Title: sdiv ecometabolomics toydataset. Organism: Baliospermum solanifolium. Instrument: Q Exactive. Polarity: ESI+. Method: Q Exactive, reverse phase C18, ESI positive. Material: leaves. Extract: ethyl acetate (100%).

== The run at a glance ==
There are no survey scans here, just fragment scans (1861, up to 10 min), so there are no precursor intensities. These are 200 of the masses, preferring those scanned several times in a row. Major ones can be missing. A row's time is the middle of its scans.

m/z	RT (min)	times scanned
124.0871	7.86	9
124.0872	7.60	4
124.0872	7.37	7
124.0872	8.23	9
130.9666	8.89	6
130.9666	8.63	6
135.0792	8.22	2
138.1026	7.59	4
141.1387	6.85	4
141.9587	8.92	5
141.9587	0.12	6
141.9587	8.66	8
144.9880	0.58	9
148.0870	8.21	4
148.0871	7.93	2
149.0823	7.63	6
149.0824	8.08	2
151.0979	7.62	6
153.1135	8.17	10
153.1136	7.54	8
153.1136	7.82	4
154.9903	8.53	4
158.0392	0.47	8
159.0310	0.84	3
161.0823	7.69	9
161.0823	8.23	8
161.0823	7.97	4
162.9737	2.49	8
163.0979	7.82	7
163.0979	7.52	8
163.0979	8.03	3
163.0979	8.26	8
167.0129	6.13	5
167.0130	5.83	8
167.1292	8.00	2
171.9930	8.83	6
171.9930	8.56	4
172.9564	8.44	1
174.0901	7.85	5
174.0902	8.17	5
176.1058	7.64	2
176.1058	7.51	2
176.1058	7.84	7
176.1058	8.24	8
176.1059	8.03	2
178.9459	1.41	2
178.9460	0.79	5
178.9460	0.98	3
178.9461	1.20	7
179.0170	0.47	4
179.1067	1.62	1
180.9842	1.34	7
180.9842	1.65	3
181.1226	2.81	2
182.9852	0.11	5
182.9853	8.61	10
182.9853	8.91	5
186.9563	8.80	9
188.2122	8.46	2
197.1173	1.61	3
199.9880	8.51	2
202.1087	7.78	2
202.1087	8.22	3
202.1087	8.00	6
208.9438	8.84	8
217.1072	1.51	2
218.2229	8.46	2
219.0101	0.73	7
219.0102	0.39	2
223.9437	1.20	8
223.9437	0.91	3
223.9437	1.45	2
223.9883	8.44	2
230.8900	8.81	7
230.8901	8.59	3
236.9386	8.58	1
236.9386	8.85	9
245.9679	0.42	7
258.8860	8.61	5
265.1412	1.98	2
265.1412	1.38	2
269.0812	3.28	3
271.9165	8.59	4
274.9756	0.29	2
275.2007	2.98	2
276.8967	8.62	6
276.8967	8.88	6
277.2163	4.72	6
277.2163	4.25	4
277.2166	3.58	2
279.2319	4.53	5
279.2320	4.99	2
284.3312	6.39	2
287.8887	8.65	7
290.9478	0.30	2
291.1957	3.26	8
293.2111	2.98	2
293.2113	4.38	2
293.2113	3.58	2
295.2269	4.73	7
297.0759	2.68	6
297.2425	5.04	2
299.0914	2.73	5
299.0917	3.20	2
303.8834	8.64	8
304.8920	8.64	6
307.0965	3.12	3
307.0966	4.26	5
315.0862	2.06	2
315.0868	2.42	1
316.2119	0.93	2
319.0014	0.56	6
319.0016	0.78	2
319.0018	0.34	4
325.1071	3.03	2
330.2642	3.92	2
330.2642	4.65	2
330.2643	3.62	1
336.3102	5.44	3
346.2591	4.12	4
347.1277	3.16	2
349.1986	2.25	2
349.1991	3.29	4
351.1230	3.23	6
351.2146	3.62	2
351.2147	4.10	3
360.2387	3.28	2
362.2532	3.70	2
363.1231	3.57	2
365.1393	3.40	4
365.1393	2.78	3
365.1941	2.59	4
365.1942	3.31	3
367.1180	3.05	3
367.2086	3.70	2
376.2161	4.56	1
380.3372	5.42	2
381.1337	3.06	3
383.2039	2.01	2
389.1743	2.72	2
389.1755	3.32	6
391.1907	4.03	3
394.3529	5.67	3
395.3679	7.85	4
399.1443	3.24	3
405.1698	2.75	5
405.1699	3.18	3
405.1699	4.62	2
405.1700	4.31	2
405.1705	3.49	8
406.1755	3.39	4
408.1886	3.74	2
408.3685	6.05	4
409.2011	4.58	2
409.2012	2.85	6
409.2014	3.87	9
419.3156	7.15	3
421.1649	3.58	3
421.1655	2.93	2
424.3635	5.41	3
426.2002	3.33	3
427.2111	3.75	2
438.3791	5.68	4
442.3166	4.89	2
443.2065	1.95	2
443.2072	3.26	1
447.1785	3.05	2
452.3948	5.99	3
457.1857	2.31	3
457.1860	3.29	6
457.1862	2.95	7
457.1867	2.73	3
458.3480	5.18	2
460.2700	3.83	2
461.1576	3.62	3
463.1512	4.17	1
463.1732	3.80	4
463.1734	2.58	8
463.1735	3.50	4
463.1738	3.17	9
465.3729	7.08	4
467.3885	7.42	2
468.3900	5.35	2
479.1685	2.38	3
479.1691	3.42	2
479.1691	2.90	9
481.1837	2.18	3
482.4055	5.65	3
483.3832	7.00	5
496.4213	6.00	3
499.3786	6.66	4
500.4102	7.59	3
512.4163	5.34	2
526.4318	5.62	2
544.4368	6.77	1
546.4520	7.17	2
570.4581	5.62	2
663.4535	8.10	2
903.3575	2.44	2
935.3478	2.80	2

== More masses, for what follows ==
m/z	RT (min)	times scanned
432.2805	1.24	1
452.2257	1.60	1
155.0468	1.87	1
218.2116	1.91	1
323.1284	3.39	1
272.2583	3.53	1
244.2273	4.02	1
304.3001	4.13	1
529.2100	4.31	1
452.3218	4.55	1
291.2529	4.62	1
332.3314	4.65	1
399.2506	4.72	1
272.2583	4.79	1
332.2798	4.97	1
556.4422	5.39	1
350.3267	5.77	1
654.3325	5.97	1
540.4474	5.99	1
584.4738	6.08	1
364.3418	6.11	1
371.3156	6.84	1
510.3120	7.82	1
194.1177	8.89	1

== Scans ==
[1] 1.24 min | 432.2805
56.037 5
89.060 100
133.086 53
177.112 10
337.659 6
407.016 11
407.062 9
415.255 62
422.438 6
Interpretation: Likely Nonaethylene glycol, OCCOCCOCCOCCOCCOCCOCCOCCOCCO (C18H38O10, [M+NH4]+). Likely class: Organooxygen compounds.
Fragment ions:
  415.255 C18H39O10+ (NH3 lost)
  177.112 C8H17O4+ (*CCOCCOCCOCCO)
  133.086 C6H13O3+ (*CCOCCOCCO)
  89.060 C4H9O2+ (*CCOCCO)
Ranked candidates for C18H38O10 [M+NH4]+:
  Nonaethylene glycol, OCCOCCOCCOCCOCCOCCOCCOCCOCCO: 85%
  none of these: 15%

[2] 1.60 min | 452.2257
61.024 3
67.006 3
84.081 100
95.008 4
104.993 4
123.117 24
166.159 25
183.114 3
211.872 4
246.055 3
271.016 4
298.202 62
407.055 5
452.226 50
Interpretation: [M+Na]+ of C21H35NO8; best candidate, uncertain: COC(=O)CCC(=O)OCCN1C(C)(C)CC(OC(=O)CCC(=O)OC)CC1(C)C.
Fragment ions:
  452.226 C21H35NNaO8+ precursor
  298.202 C16H28NO4+
  166.159 C11H20N+
  123.117 C9H15+
  84.081 C5H10N+
Ranked candidates for C21H35NO8 [M+Na]+:
  COC(=O)CCC(=O)OCCN1C(C)(C)CC(OC(=O)CCC(=O)OC)CC1(C)C: 50%
  none of these: 50%

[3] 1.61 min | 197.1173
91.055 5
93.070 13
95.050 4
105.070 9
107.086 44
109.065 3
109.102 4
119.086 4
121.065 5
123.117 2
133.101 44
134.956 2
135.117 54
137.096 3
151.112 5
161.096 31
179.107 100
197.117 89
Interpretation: [M+H]+ of Loliolide (C11H16O3); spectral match. CC1(C)CC(O)CC2(C)OC(=O)C=C12.
Fragment ions:
  197.117 C11H17O3+ precursor
  179.107 C11H15O2+ (H2O lost)
  161.096 C11H13O+ (2 H2O lost)
  151.112 C10H15O+ (CH2O2 lost)
  137.096 C9H13O+ (C2H4O2 lost)
  135.117 C10H15+ (CH2O3 lost)
  133.101 C10H13+ (CH2O2 + H2O lost)
  123.117 C9H15+ (C2H2O3 lost)
  121.065 C8H9O+ (C3H8O2 lost)
  119.086 C9H11+ (C2H6O3 lost)
  109.102 C8H13+ (C3H4O3 lost)
  109.065 C7H9O+ (C4H8O2 lost)
  107.086 C8H11+ (C3H6O3 lost)
  105.070 C8H9+ (C3H8O3 lost)
  95.050 C6H7O+
  93.070 C7H9+
  91.055 C7H7+

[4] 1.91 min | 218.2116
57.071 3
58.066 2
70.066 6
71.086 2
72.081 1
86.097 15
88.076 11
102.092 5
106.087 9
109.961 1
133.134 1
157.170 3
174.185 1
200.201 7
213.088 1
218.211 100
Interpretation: [M+H]+ of C12H27NO2; best candidate, uncertain: 2-[2-hydroxyethyl(octyl)amino]ethanol, CCCCCCCCN(CCO)CCO. Likely class: Organonitrogen compounds.
Fragment ions:
  218.211 C12H28NO2+ precursor
  200.201 C12H26NO+ (H2O lost)
  106.087 C4H12NO2+
  102.092 C5H12NO+
  88.076 C4H10NO+
  86.097 C5H12N+
  72.081 C4H10N+
  71.086 C5H11+
  70.066 C4H8N+
  58.066 C3H8N+
  57.071 C4H9+
Ranked candidates:
  2-[2-hydroxyethyl(octyl)amino]ethanol, CCCCCCCCN(CCO)CCO as [M+H]+: 56%
  Dodecanoic acid, CCCCCCCCCCCC(=O)O as [M+NH4]+: 7%
  none of these: 37%

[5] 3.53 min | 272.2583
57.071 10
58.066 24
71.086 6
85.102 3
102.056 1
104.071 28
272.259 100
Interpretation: [M+H]+ of C16H33NO2; probably 2-(Dodecyldimethylammonio)acetate, CCCCCCCCCCCC[N+](C)(C)CC(=O)[O-] or a near isomer. Likely class: Carboxylic acids and derivatives.
Fragment ions:
  272.259 C16H34NO2+ precursor
  104.071 C4H10NO2+
  85.102 C6H13+
  71.086 C5H11+
  58.066 C3H8N+
  57.071 C4H9+

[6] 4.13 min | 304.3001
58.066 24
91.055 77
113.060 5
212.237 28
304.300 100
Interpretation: [M]+ of C21H38N: Benzododecinium, CCCCCCCCCCCC[N+](C)(C)Cc1ccccc1, or an isomer much like it. Likely class: Benzene and substituted derivatives.
Fragment ions:
  304.300 C21H38N+ precursor
  212.237 C14H30N+ (C7H8 lost)
  91.055 C7H7+
  58.066 C3H8N+

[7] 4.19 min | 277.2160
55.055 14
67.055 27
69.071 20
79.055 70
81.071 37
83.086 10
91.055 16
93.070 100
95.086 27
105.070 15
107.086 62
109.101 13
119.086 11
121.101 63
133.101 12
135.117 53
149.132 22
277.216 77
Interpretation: [M+H-H2O]+ of FA 18:3;O, C18H30O3; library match, given at the level the spectrum supports.
Fragment ions:
  277.216 C18H29O2+ precursor
  149.132 C11H17+
  135.117 C10H15+
  133.101 C10H13+
  121.101 C9H13+
  119.086 C9H11+
  109.101 C8H13+
  107.086 C8H11+
  105.070 C8H9+
  95.086 C7H11+
  93.070 C7H9+
  91.055 C7H7+
  83.086 C6H11+
  81.071 C6H9+
  79.055 C6H7+
  69.071 C5H9+
  67.055 C5H7+
  55.055 C4H7+

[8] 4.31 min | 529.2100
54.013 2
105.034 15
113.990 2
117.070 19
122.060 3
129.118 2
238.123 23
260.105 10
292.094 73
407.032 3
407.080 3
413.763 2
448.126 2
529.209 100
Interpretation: C32H30N2O4, seen as [M+Na]+. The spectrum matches Asperphenamate, O=C(NC(COC(=O)C(Cc1ccccc1)NC(=O)c1ccccc1)Cc1ccccc1)c1ccccc1 (MSI level 2). Belongs to Carboxylic acids and derivatives.
Fragment ions:
  529.209 C32H30N2NaO4+ precursor
  260.105 C16H15NNaO+
  238.123 C16H16NO+ (*CC(Cc1ccccc1)NC(=O)c1ccccc1)
  122.060 C7H8NO+ (*NC(=O)c1ccccc1)
  117.070 C9H9+
  105.034 C7H5O+ benzoyl

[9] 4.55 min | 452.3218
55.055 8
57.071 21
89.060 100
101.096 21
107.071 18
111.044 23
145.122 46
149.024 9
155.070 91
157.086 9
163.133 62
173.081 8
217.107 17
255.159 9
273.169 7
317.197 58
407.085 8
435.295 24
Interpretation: [M+NH4]+ of C22H42O8; best candidate, uncertain: Bis[2-(2-butoxyethoxy)ethyl] hexandioate, CCCCOCCOCCOC(=O)CCCCC(=O)OCCOCCOCCCC.
Fragment ions:
  435.295 C22H43O8+ (NH3 lost)
  217.107 C10H17O5+
  173.081 C8H13O4+
  163.133 C8H19O3+
  157.086 C8H13O3+
  155.070 C8H11O3+
  149.024 C8H5O3+
  145.122 C8H17O2+
  111.044 C6H7O2+
  107.071 C4H11O3+
  101.096 C6H13O+
  89.060 C4H9O2+
  57.071 C4H9+
  55.055 C4H7+
Ranked candidates for C22H42O8 [M+NH4]+:
  Bis[2-(2-butoxyethoxy)ethyl] hexandioate, CCCCOCCOCCOC(=O)CCCCC(=O)OCCOCCOCCCC: 70%
  bis[2-(2-butoxyethoxy)ethyl] 2-propylpropanedioate, CCCCOCCOCCOC(=O)C(CCC)C(=O)OCCOCCOCCCC: 3%
  none of these: 27%

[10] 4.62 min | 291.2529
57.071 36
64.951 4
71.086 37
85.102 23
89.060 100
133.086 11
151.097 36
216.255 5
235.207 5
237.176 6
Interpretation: [M+H]+ of C16H34O4; probably 2-[2-(2-decoxyethoxy)ethoxy]ethanol, CCCCCCCCCCOCCOCCOCCO or a near isomer. Likely class: Organooxygen compounds.
Fragment ions:
  151.097 C6H15O4+
  85.102 C6H13+
  71.086 C5H11+
  57.071 C4H9+

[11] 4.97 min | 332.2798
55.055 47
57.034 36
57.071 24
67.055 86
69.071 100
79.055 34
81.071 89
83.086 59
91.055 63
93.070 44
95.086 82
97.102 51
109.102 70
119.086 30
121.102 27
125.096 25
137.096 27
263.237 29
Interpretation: A weak lead: FA 18:1;O2, C18H34O4, [M+NH4]+.
Fragment ions:
  137.096 C9H13O+
  125.096 C8H13O+
  121.102 C9H13+
  119.086 C9H11+
  109.102 C8H13+
  97.102 C7H13+
  95.086 C7H11+
  93.070 C7H9+
  91.055 C7H7+
  83.086 C6H11+
  81.071 C6H9+
  79.055 C6H7+
  69.071 C5H9+
  67.055 C5H7+
  57.071 C4H9+
  57.034 C3H5O+
  55.055 C4H7+

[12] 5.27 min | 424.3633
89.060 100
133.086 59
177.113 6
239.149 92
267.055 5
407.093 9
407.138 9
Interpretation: [M+NH4]+ of C22H46O6; probably Laureth-5, CCCCCCCCCCCCOCCOCCOCCOCCOCCO or a near isomer. Likely class: Organooxygen compounds.
Ranked candidates for C22H46O6 [M+NH4]+:
  Laureth-5, CCCCCCCCCCCCOCCOCCOCCOCCOCCO: 24%
  CCCCCCCCCCC(C)OCCOCCOCCOCCOCCO: 17%
  CCCCCCCCCC(CC)OCCOCCOCCOCCOCCO: 9%
  CCCCCCCC(CCCC)OCCOCCOCCOCCOCCO: 4%
  none of these: 46%

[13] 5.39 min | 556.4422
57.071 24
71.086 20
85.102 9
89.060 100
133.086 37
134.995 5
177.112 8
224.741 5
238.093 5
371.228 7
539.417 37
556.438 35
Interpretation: [M+NH4]+ of C28H58O9; probably Octaethylene glycol monododecyl ether, CCCCCCCCCCCCOCCOCCOCCOCCOCCOCCOCCOCCO or a near isomer. Likely class: Organooxygen compounds.
Fragment ions:
  556.438 C28H62NO9+ precursor
  539.417 C28H59O9+ (NH3 lost)
  371.228 C16H35O9+
  238.093 C8H16NO7+
  177.112 C8H17O4+
  133.086 C6H13O3+
  89.060 C4H9O2+
  85.102 C6H13+
  71.086 C5H11+
  57.071 C4H9+

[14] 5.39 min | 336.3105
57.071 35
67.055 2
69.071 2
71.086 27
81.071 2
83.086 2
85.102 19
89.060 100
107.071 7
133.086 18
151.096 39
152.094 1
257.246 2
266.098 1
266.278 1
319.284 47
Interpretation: [M+NH4]+ of C18H38O4; probably Triethylene Glycol Monododecyl Ether, CCCCCCCCCCCCOCCOCCOCCO or a near isomer. Likely class: Organooxygen compounds.
Fragment ions:
  319.284 C18H39O4+ (NH3 lost)
  151.096 C6H15O4+
  107.071 C4H11O3+
  85.102 C6H13+
  71.086 C5H11+
  57.071 C4H9+

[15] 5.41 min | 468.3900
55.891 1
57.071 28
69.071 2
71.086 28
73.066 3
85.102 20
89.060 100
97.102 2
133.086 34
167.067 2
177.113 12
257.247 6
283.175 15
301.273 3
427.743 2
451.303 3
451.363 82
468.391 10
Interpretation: Tentatively Hexaethylene glycol monododecyl ether, CCCCCCCCCCCCOCCOCCOCCOCCOCCOCCO or a related isomer (C24H50O7, [M+NH4]+). Likely class: Organooxygen compounds.
Fragment ions:
  468.391 C24H54NO7+ precursor
  451.363 C24H51O7+ (NH3 lost)
  283.175 C12H27O7+
  85.102 C6H13+
  71.086 C5H11+
  57.071 C4H9+

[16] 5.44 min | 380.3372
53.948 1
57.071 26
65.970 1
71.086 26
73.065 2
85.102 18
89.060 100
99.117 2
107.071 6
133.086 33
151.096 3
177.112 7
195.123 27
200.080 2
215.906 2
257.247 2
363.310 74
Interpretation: [M+NH4]+ of C20H42O5; probably 3,6,9,12-Tetraoxatetracosan-1-ol, CCCCCCCCCCCCOCCOCCOCCOCCO or a near isomer. Likely class: Organooxygen compounds.
Fragment ions:
  363.310 C20H43O5+ (NH3 lost)
  195.123 C8H19O5+
  107.071 C4H11O3+
  85.102 C6H13+
  71.086 C5H11+
  57.071 C4H9+

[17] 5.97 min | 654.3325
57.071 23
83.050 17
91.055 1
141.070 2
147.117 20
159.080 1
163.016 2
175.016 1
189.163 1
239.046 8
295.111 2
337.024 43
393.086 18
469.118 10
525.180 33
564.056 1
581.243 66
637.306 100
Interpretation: [M+NH4]+ of C33H50O8P2; best candidate, uncertain: CC(C)(C)c1ccc(OP2(=O)OCC3(CO2)COP(=O)(Oc2ccc(C(C)(C)C)cc2C(C)(C)C)OC3)c(C(C)(C)C)c1. Likely class: Organic phosphoric acids and derivatives.
Fragment ions:
  637.306 C33H51O8P2+ (NH3 lost)
  581.243 C29H43O8P2+ (C4H11N lost)
  525.180 C25H35O8P2+
  469.118 C21H27O8P2+
  393.086 C15H23O8P2+
  337.024 C11H15O8P2+
  239.046 C4H17O7P2+
  147.117 C11H15+
  83.050 C5H7O+
  57.071 C4H9+
Ranked candidates for C33H50O8P2 [M+NH4]+:
  CC(C)(C)c1ccc(OP2(=O)OCC3(CO2)COP(=O)(Oc2ccc(C(C)(C)C)cc2C(C)(C)C)OC3)c(C(C)(C)C)c1: 66%
  none of these: 34%

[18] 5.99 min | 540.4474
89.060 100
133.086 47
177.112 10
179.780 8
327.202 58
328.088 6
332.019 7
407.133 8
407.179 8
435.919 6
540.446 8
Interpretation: Tentatively CCCCCCCCCCCCCCOCCOCCOCCOCCOCCOCCOCCO or a related isomer (C28H58O8, [M+NH4]+). Likely class: Organooxygen compounds.
Fragment ions:
  540.446 C28H62NO8+ precursor
  327.202 C14H31O8+

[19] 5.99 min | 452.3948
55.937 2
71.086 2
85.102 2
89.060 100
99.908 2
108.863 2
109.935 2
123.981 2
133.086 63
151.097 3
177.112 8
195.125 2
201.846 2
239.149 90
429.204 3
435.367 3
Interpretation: [M+NH4]+ of C24H50O6; probably CCCCCCCCCCCCCCOCCOCCOCCOCCOCCO or a near isomer. Likely class: Organooxygen compounds.
Fragment ions:
  239.149 C10H23O6+

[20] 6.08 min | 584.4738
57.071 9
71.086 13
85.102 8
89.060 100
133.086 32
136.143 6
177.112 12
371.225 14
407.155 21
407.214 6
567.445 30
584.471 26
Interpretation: [M+NH4]+ of C30H62O9; probably CCCCCCCCCCCCCCOCCOCCOCCOCCOCCOCCOCCOCCO or a near isomer. Likely class: Organooxygen compounds.
Fragment ions:
  584.471 C30H66NO9+ precursor
  177.112 C8H17O4+
  133.086 C6H13O3+
  89.060 C4H9O2+
  85.102 C6H13+
  71.086 C5H11+
  57.071 C4H9+

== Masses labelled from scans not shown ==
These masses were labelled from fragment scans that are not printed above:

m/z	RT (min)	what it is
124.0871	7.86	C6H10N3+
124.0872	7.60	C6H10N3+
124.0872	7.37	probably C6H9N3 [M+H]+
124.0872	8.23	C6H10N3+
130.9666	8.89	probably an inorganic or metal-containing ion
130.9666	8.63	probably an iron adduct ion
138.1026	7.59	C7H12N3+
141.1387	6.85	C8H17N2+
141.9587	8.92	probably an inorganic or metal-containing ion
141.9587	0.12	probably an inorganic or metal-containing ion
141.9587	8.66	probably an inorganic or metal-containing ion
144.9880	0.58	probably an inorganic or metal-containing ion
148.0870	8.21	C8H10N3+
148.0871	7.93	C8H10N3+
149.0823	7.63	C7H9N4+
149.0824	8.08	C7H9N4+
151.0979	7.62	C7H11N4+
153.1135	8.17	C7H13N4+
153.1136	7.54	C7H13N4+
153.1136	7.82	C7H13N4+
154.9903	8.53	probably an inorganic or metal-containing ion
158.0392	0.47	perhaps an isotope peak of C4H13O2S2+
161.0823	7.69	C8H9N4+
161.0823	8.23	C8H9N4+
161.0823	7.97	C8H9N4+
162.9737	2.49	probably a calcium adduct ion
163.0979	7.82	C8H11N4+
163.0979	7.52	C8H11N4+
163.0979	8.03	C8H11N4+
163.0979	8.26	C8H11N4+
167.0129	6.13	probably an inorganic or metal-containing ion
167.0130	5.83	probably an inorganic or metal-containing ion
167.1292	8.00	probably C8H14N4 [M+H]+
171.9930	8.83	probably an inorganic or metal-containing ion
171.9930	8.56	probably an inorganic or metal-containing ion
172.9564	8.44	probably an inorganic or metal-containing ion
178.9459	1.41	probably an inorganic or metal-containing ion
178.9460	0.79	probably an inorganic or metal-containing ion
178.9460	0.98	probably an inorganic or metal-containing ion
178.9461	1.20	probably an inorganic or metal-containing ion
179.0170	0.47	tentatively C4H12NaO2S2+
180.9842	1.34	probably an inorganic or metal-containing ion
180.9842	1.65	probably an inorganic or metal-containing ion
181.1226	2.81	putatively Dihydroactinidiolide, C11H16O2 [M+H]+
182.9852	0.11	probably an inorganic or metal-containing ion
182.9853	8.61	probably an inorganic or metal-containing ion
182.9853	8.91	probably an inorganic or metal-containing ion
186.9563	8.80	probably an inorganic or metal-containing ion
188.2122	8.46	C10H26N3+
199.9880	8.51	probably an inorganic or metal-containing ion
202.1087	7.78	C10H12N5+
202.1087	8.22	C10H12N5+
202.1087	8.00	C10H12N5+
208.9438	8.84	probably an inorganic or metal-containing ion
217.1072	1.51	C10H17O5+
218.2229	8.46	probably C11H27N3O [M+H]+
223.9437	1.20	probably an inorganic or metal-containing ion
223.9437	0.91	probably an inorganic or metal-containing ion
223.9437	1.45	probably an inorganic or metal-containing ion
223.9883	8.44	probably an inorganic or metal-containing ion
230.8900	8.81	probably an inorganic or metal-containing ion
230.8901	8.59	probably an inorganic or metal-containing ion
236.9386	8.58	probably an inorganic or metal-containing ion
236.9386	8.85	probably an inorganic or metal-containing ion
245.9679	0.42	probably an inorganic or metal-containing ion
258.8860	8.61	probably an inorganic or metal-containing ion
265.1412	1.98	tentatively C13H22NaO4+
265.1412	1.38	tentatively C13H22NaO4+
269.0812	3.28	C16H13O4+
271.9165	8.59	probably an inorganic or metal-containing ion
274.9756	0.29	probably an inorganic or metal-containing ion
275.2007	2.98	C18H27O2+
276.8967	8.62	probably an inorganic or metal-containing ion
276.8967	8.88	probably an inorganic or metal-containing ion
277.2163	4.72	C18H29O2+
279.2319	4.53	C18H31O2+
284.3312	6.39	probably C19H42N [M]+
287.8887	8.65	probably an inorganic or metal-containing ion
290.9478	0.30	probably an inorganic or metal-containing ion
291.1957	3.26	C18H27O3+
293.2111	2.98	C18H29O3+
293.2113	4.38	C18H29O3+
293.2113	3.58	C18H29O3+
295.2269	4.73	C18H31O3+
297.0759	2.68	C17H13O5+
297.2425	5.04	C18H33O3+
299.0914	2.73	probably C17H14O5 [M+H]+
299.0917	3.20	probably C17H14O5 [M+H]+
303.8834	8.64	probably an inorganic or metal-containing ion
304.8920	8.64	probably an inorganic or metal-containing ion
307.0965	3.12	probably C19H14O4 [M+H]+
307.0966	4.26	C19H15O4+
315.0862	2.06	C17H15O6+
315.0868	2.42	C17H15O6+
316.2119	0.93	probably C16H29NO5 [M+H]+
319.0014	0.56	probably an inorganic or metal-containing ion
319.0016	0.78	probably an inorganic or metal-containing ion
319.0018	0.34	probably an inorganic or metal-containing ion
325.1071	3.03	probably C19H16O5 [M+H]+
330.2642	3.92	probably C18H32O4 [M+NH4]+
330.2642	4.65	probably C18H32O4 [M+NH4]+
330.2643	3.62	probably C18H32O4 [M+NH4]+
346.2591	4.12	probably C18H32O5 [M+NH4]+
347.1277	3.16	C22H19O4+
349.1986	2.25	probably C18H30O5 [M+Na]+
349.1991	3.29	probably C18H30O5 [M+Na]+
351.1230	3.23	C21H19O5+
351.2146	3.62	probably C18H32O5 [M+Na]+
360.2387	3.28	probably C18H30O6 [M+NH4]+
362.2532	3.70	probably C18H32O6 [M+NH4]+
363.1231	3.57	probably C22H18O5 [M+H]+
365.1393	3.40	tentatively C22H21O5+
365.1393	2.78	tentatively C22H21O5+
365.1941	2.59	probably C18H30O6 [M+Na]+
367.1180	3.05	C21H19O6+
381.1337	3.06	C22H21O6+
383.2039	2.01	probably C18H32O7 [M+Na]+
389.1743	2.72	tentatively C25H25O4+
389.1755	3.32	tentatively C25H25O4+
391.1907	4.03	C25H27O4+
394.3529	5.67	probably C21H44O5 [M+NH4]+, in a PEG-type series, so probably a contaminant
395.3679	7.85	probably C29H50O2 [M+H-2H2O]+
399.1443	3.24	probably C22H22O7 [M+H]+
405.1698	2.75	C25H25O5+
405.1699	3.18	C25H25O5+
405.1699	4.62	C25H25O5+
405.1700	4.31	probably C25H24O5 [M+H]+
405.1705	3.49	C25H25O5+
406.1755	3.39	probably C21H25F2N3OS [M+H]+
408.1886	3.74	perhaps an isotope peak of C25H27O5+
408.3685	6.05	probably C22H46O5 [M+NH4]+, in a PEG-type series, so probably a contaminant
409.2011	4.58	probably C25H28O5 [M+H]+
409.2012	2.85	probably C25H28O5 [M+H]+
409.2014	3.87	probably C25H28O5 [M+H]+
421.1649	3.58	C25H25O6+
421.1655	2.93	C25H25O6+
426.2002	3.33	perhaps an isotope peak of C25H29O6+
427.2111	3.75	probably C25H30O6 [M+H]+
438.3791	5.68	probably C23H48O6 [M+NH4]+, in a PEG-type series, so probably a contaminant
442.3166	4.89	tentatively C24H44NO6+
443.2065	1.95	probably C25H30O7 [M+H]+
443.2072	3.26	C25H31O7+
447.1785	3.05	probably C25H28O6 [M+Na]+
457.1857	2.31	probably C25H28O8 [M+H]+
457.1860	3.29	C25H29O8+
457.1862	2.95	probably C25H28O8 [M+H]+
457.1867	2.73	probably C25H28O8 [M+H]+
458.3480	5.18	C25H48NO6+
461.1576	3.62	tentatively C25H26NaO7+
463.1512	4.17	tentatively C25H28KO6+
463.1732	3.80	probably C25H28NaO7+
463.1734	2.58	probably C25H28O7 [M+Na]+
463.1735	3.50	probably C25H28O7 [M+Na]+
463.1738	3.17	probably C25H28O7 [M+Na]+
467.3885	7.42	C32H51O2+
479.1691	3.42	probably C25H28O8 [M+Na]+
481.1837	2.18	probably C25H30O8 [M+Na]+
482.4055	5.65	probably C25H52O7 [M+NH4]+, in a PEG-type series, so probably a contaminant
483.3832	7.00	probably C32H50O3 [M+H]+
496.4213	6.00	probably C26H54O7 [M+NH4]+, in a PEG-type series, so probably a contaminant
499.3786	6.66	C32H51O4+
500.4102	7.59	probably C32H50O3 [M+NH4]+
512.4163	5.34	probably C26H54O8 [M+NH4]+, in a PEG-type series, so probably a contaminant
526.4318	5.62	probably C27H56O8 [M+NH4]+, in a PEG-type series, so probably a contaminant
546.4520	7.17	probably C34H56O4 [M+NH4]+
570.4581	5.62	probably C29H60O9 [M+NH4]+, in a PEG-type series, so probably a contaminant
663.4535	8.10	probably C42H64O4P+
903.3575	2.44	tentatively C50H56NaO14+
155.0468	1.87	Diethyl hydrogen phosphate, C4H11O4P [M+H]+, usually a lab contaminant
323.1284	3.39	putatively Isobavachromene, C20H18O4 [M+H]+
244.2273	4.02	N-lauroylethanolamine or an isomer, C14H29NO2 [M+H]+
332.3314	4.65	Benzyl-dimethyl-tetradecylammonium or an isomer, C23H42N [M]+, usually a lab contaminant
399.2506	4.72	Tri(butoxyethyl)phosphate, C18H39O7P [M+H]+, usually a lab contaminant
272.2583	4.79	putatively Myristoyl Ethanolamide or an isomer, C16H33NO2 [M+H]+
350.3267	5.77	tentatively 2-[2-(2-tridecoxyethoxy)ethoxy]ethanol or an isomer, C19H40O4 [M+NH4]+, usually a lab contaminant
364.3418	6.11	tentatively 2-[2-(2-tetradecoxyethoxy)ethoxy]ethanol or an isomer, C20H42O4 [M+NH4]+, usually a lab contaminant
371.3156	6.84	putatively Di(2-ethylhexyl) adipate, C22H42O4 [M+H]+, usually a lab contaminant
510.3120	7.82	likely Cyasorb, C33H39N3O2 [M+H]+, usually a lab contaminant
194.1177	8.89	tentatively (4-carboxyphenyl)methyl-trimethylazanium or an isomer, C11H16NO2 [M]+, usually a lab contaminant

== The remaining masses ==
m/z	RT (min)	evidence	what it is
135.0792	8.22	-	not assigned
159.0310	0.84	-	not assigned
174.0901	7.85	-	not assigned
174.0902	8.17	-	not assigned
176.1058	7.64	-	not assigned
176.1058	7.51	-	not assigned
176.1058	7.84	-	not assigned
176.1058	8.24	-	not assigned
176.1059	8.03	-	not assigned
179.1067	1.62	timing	probably [M+H-H2O]+ of the molecule that gives 197.1173 (putatively Loliolide)
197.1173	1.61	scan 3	putatively Loliolide, C11H16O3 [M+H]+
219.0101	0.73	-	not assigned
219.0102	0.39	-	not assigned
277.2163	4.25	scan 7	putatively FA 18:3;O, C18H30O3 [M+H-H2O]+
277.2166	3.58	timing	probably [M+H-2H2O]+ of the molecule that gives 330.2643 (C18H32O4)
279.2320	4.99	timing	probably [M+H-2H2O]+ of the molecule that gives 332.2798 (tentatively FA 18:1;O2)
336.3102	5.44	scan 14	likely Triethylene Glycol Monododecyl Ether or an isomer, C18H38O4 [M+NH4]+, usually a lab contaminant
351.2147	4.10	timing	probably [M+Na]+ of the molecule that gives 346.2591 (C18H32O5)
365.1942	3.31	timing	probably [M+Na]+ of the molecule that gives 360.2387 (C18H30O6)
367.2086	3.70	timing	probably [M+Na]+ of the molecule that gives 362.2532 (C18H32O6)
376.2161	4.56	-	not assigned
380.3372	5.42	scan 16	likely 3,6,9,12-Tetraoxatetracosan-1-ol or an isomer, C20H42O5 [M+NH4]+, usually a lab contaminant
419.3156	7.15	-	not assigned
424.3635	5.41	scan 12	likely Laureth-5 or an isomer, C22H46O6 [M+NH4]+, usually a lab contaminant
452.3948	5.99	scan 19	likely CCCCCCCCCCCCCCOCCOCCOCCOCCOCCO or an isomer, C24H50O6 [M+NH4]+, usually a lab contaminant
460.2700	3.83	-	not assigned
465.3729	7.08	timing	probably [M+H-H2O]+ of the molecule that gives 483.3832 (C32H50O3)
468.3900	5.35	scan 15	tentatively Hexaethylene glycol monododecyl ether or an isomer, C24H50O7 [M+NH4]+, usually a lab contaminant
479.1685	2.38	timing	probably [M+Na]+ of the molecule that gives 457.1857 (C25H28O8)
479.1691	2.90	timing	probably [M+Na]+ of the molecule that gives 457.1862 (C25H28O8)
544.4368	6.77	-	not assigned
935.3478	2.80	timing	probably [2M+Na]+ of the molecule that gives 457.1867 (C25H28O8)
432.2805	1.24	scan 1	likely Nonaethylene glycol, C18H38O10 [M+NH4]+, usually a lab contaminant
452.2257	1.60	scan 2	tentatively COC(=O)CCC(=O)OCCN1C(C)(C)CC(OC(=O)CCC(=O)OC)CC1(C)C, C21H35NO8 [M+Na]+, usually a lab contaminant
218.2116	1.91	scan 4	tentatively 2-[2-hydroxyethyl(octyl)amino]ethanol, C12H27NO2 [M+H]+, usually a lab contaminant
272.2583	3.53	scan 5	likely 2-(Dodecyldimethylammonio)acetate or an isomer, C16H33NO2 [M+H]+, usually a lab contaminant
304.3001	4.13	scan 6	Benzododecinium or an isomer, C21H38N [M]+, usually a lab contaminant
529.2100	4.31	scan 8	putatively Asperphenamate, C32H30N2O4 [M+Na]+
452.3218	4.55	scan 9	tentatively Bis[2-(2-butoxyethoxy)ethyl] hexandioate, C22H42O8 [M+NH4]+, usually a lab contaminant
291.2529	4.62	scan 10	likely 2-[2-(2-decoxyethoxy)ethoxy]ethanol or an isomer, C16H34O4 [M+H]+, usually a lab contaminant
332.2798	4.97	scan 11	tentatively FA 18:1;O2, C18H34O4 [M+NH4]+
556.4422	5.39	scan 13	likely Octaethylene glycol monododecyl ether or an isomer, C28H58O9 [M+NH4]+, usually a lab contaminant
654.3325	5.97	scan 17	tentatively CC(C)(C)c1ccc(OP2(=O)OCC3(CO2)COP(=O)(Oc2ccc(C(C)(C)C)cc2C(C)(C)C)OC3)c(C(C)(C)C)c1, C33H50O8P2 [M+NH4]+, usually a lab contaminant
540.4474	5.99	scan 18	tentatively CCCCCCCCCCCCCCOCCOCCOCCOCCOCCOCCOCCO or an isomer, C28H58O8 [M+NH4]+, usually a lab contaminant
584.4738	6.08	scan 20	likely CCCCCCCCCCCCCCOCCOCCOCCOCCOCCOCCOCCOCCO or an isomer, C30H62O9 [M+NH4]+, usually a lab contaminant

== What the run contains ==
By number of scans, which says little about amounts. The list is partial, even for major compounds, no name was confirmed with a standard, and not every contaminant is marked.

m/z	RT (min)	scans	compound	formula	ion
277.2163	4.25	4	putatively FA 18:3;O	C18H30O3	[M+H-H2O]+
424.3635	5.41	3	likely Laureth-5 or an isomer, usually a lab contaminant	C22H46O6	[M+NH4]+
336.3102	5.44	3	likely Triethylene Glycol Monododecyl Ether or an isomer, usually a lab contaminant	C18H38O4	[M+NH4]+
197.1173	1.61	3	putatively Loliolide	C11H16O3	[M+H]+
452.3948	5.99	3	likely CCCCCCCCCCCCCCOCCOCCOCCOCCOCCO or an isomer, usually a lab contaminant	C24H50O6	[M+NH4]+
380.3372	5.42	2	likely 3,6,9,12-Tetraoxatetracosan-1-ol or an isomer, usually a lab contaminant	C20H42O5	[M+NH4]+
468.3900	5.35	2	tentatively Hexaethylene glycol monododecyl ether or an isomer, usually a lab contaminant	C24H50O7	[M+NH4]+
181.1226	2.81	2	putatively Dihydroactinidiolide	C11H16O2	[M+H]+
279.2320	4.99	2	tentatively FA 18:1;O2	C18H34O4	probably [M+H-2H2O]+
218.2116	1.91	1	tentatively 2-[2-hydroxyethyl(octyl)amino]ethanol, usually a lab contaminant	C12H27NO2	[M+H]+
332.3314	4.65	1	Benzyl-dimethyl-tetradecylammonium or an isomer, usually a lab contaminant	C23H42N	[M]+
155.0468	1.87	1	Diethyl hydrogen phosphate, usually a lab contaminant	C4H11O4P	[M+H]+
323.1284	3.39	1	putatively Isobavachromene	C20H18O4	[M+H]+
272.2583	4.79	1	putatively Myristoyl Ethanolamide or an isomer	C16H33NO2	[M+H]+
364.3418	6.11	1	tentatively 2-[2-(2-tetradecoxyethoxy)ethoxy]ethanol or an isomer, usually a lab contaminant	C20H42O4	[M+NH4]+
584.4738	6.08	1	likely CCCCCCCCCCCCCCOCCOCCOCCOCCOCCOCCOCCOCCO or an isomer, usually a lab contaminant	C30H62O9	[M+NH4]+
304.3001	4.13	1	Benzododecinium or an isomer, usually a lab contaminant	C21H38N	[M]+
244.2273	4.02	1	N-lauroylethanolamine or an isomer	C14H29NO2	[M+H]+
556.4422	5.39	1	likely Octaethylene glycol monododecyl ether or an isomer, usually a lab contaminant	C28H58O9	[M+NH4]+
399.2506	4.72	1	Tri(butoxyethyl)phosphate, usually a lab contaminant	C18H39O7P	[M+H]+
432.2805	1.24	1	likely Nonaethylene glycol, usually a lab contaminant	C18H38O10	[M+NH4]+
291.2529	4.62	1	likely 2-[2-(2-decoxyethoxy)ethoxy]ethanol or an isomer, usually a lab contaminant	C16H34O4	[M+H]+
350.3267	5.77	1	tentatively 2-[2-(2-tridecoxyethoxy)ethoxy]ethanol or an isomer, usually a lab contaminant	C19H40O4	[M+NH4]+
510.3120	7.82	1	likely Cyasorb, usually a lab contaminant	C33H39N3O2	[M+H]+
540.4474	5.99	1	tentatively CCCCCCCCCCCCCCOCCOCCOCCOCCOCCOCCOCCO or an isomer, usually a lab contaminant	C28H58O8	[M+NH4]+
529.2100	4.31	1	putatively Asperphenamate	C32H30N2O4	[M+Na]+
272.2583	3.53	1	likely 2-(Dodecyldimethylammonio)acetate or an isomer, usually a lab contaminant	C16H33NO2	[M+H]+
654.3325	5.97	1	tentatively CC(C)(C)c1ccc(OP2(=O)OCC3(CO2)COP(=O)(Oc2ccc(C(C)(C)C)cc2C(C)(C)C)OC3)c(C(C)(C)C)c1, usually a lab contaminant	C33H50O8P2	[M+NH4]+
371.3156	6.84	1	putatively Di(2-ethylhexyl) adipate, usually a lab contaminant	C22H42O4	[M+H]+
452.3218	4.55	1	tentatively Bis[2-(2-butoxyethoxy)ethyl] hexandioate, usually a lab contaminant	C22H42O8	[M+NH4]+
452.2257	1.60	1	tentatively COC(=O)CCC(=O)OCCN1C(C)(C)CC(OC(=O)CCC(=O)OC)CC1(C)C, usually a lab contaminant	C21H35NO8	[M+Na]+
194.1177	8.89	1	tentatively (4-carboxyphenyl)methyl-trimethylazanium or an isomer, usually a lab contaminant	C11H16NO2	[M]+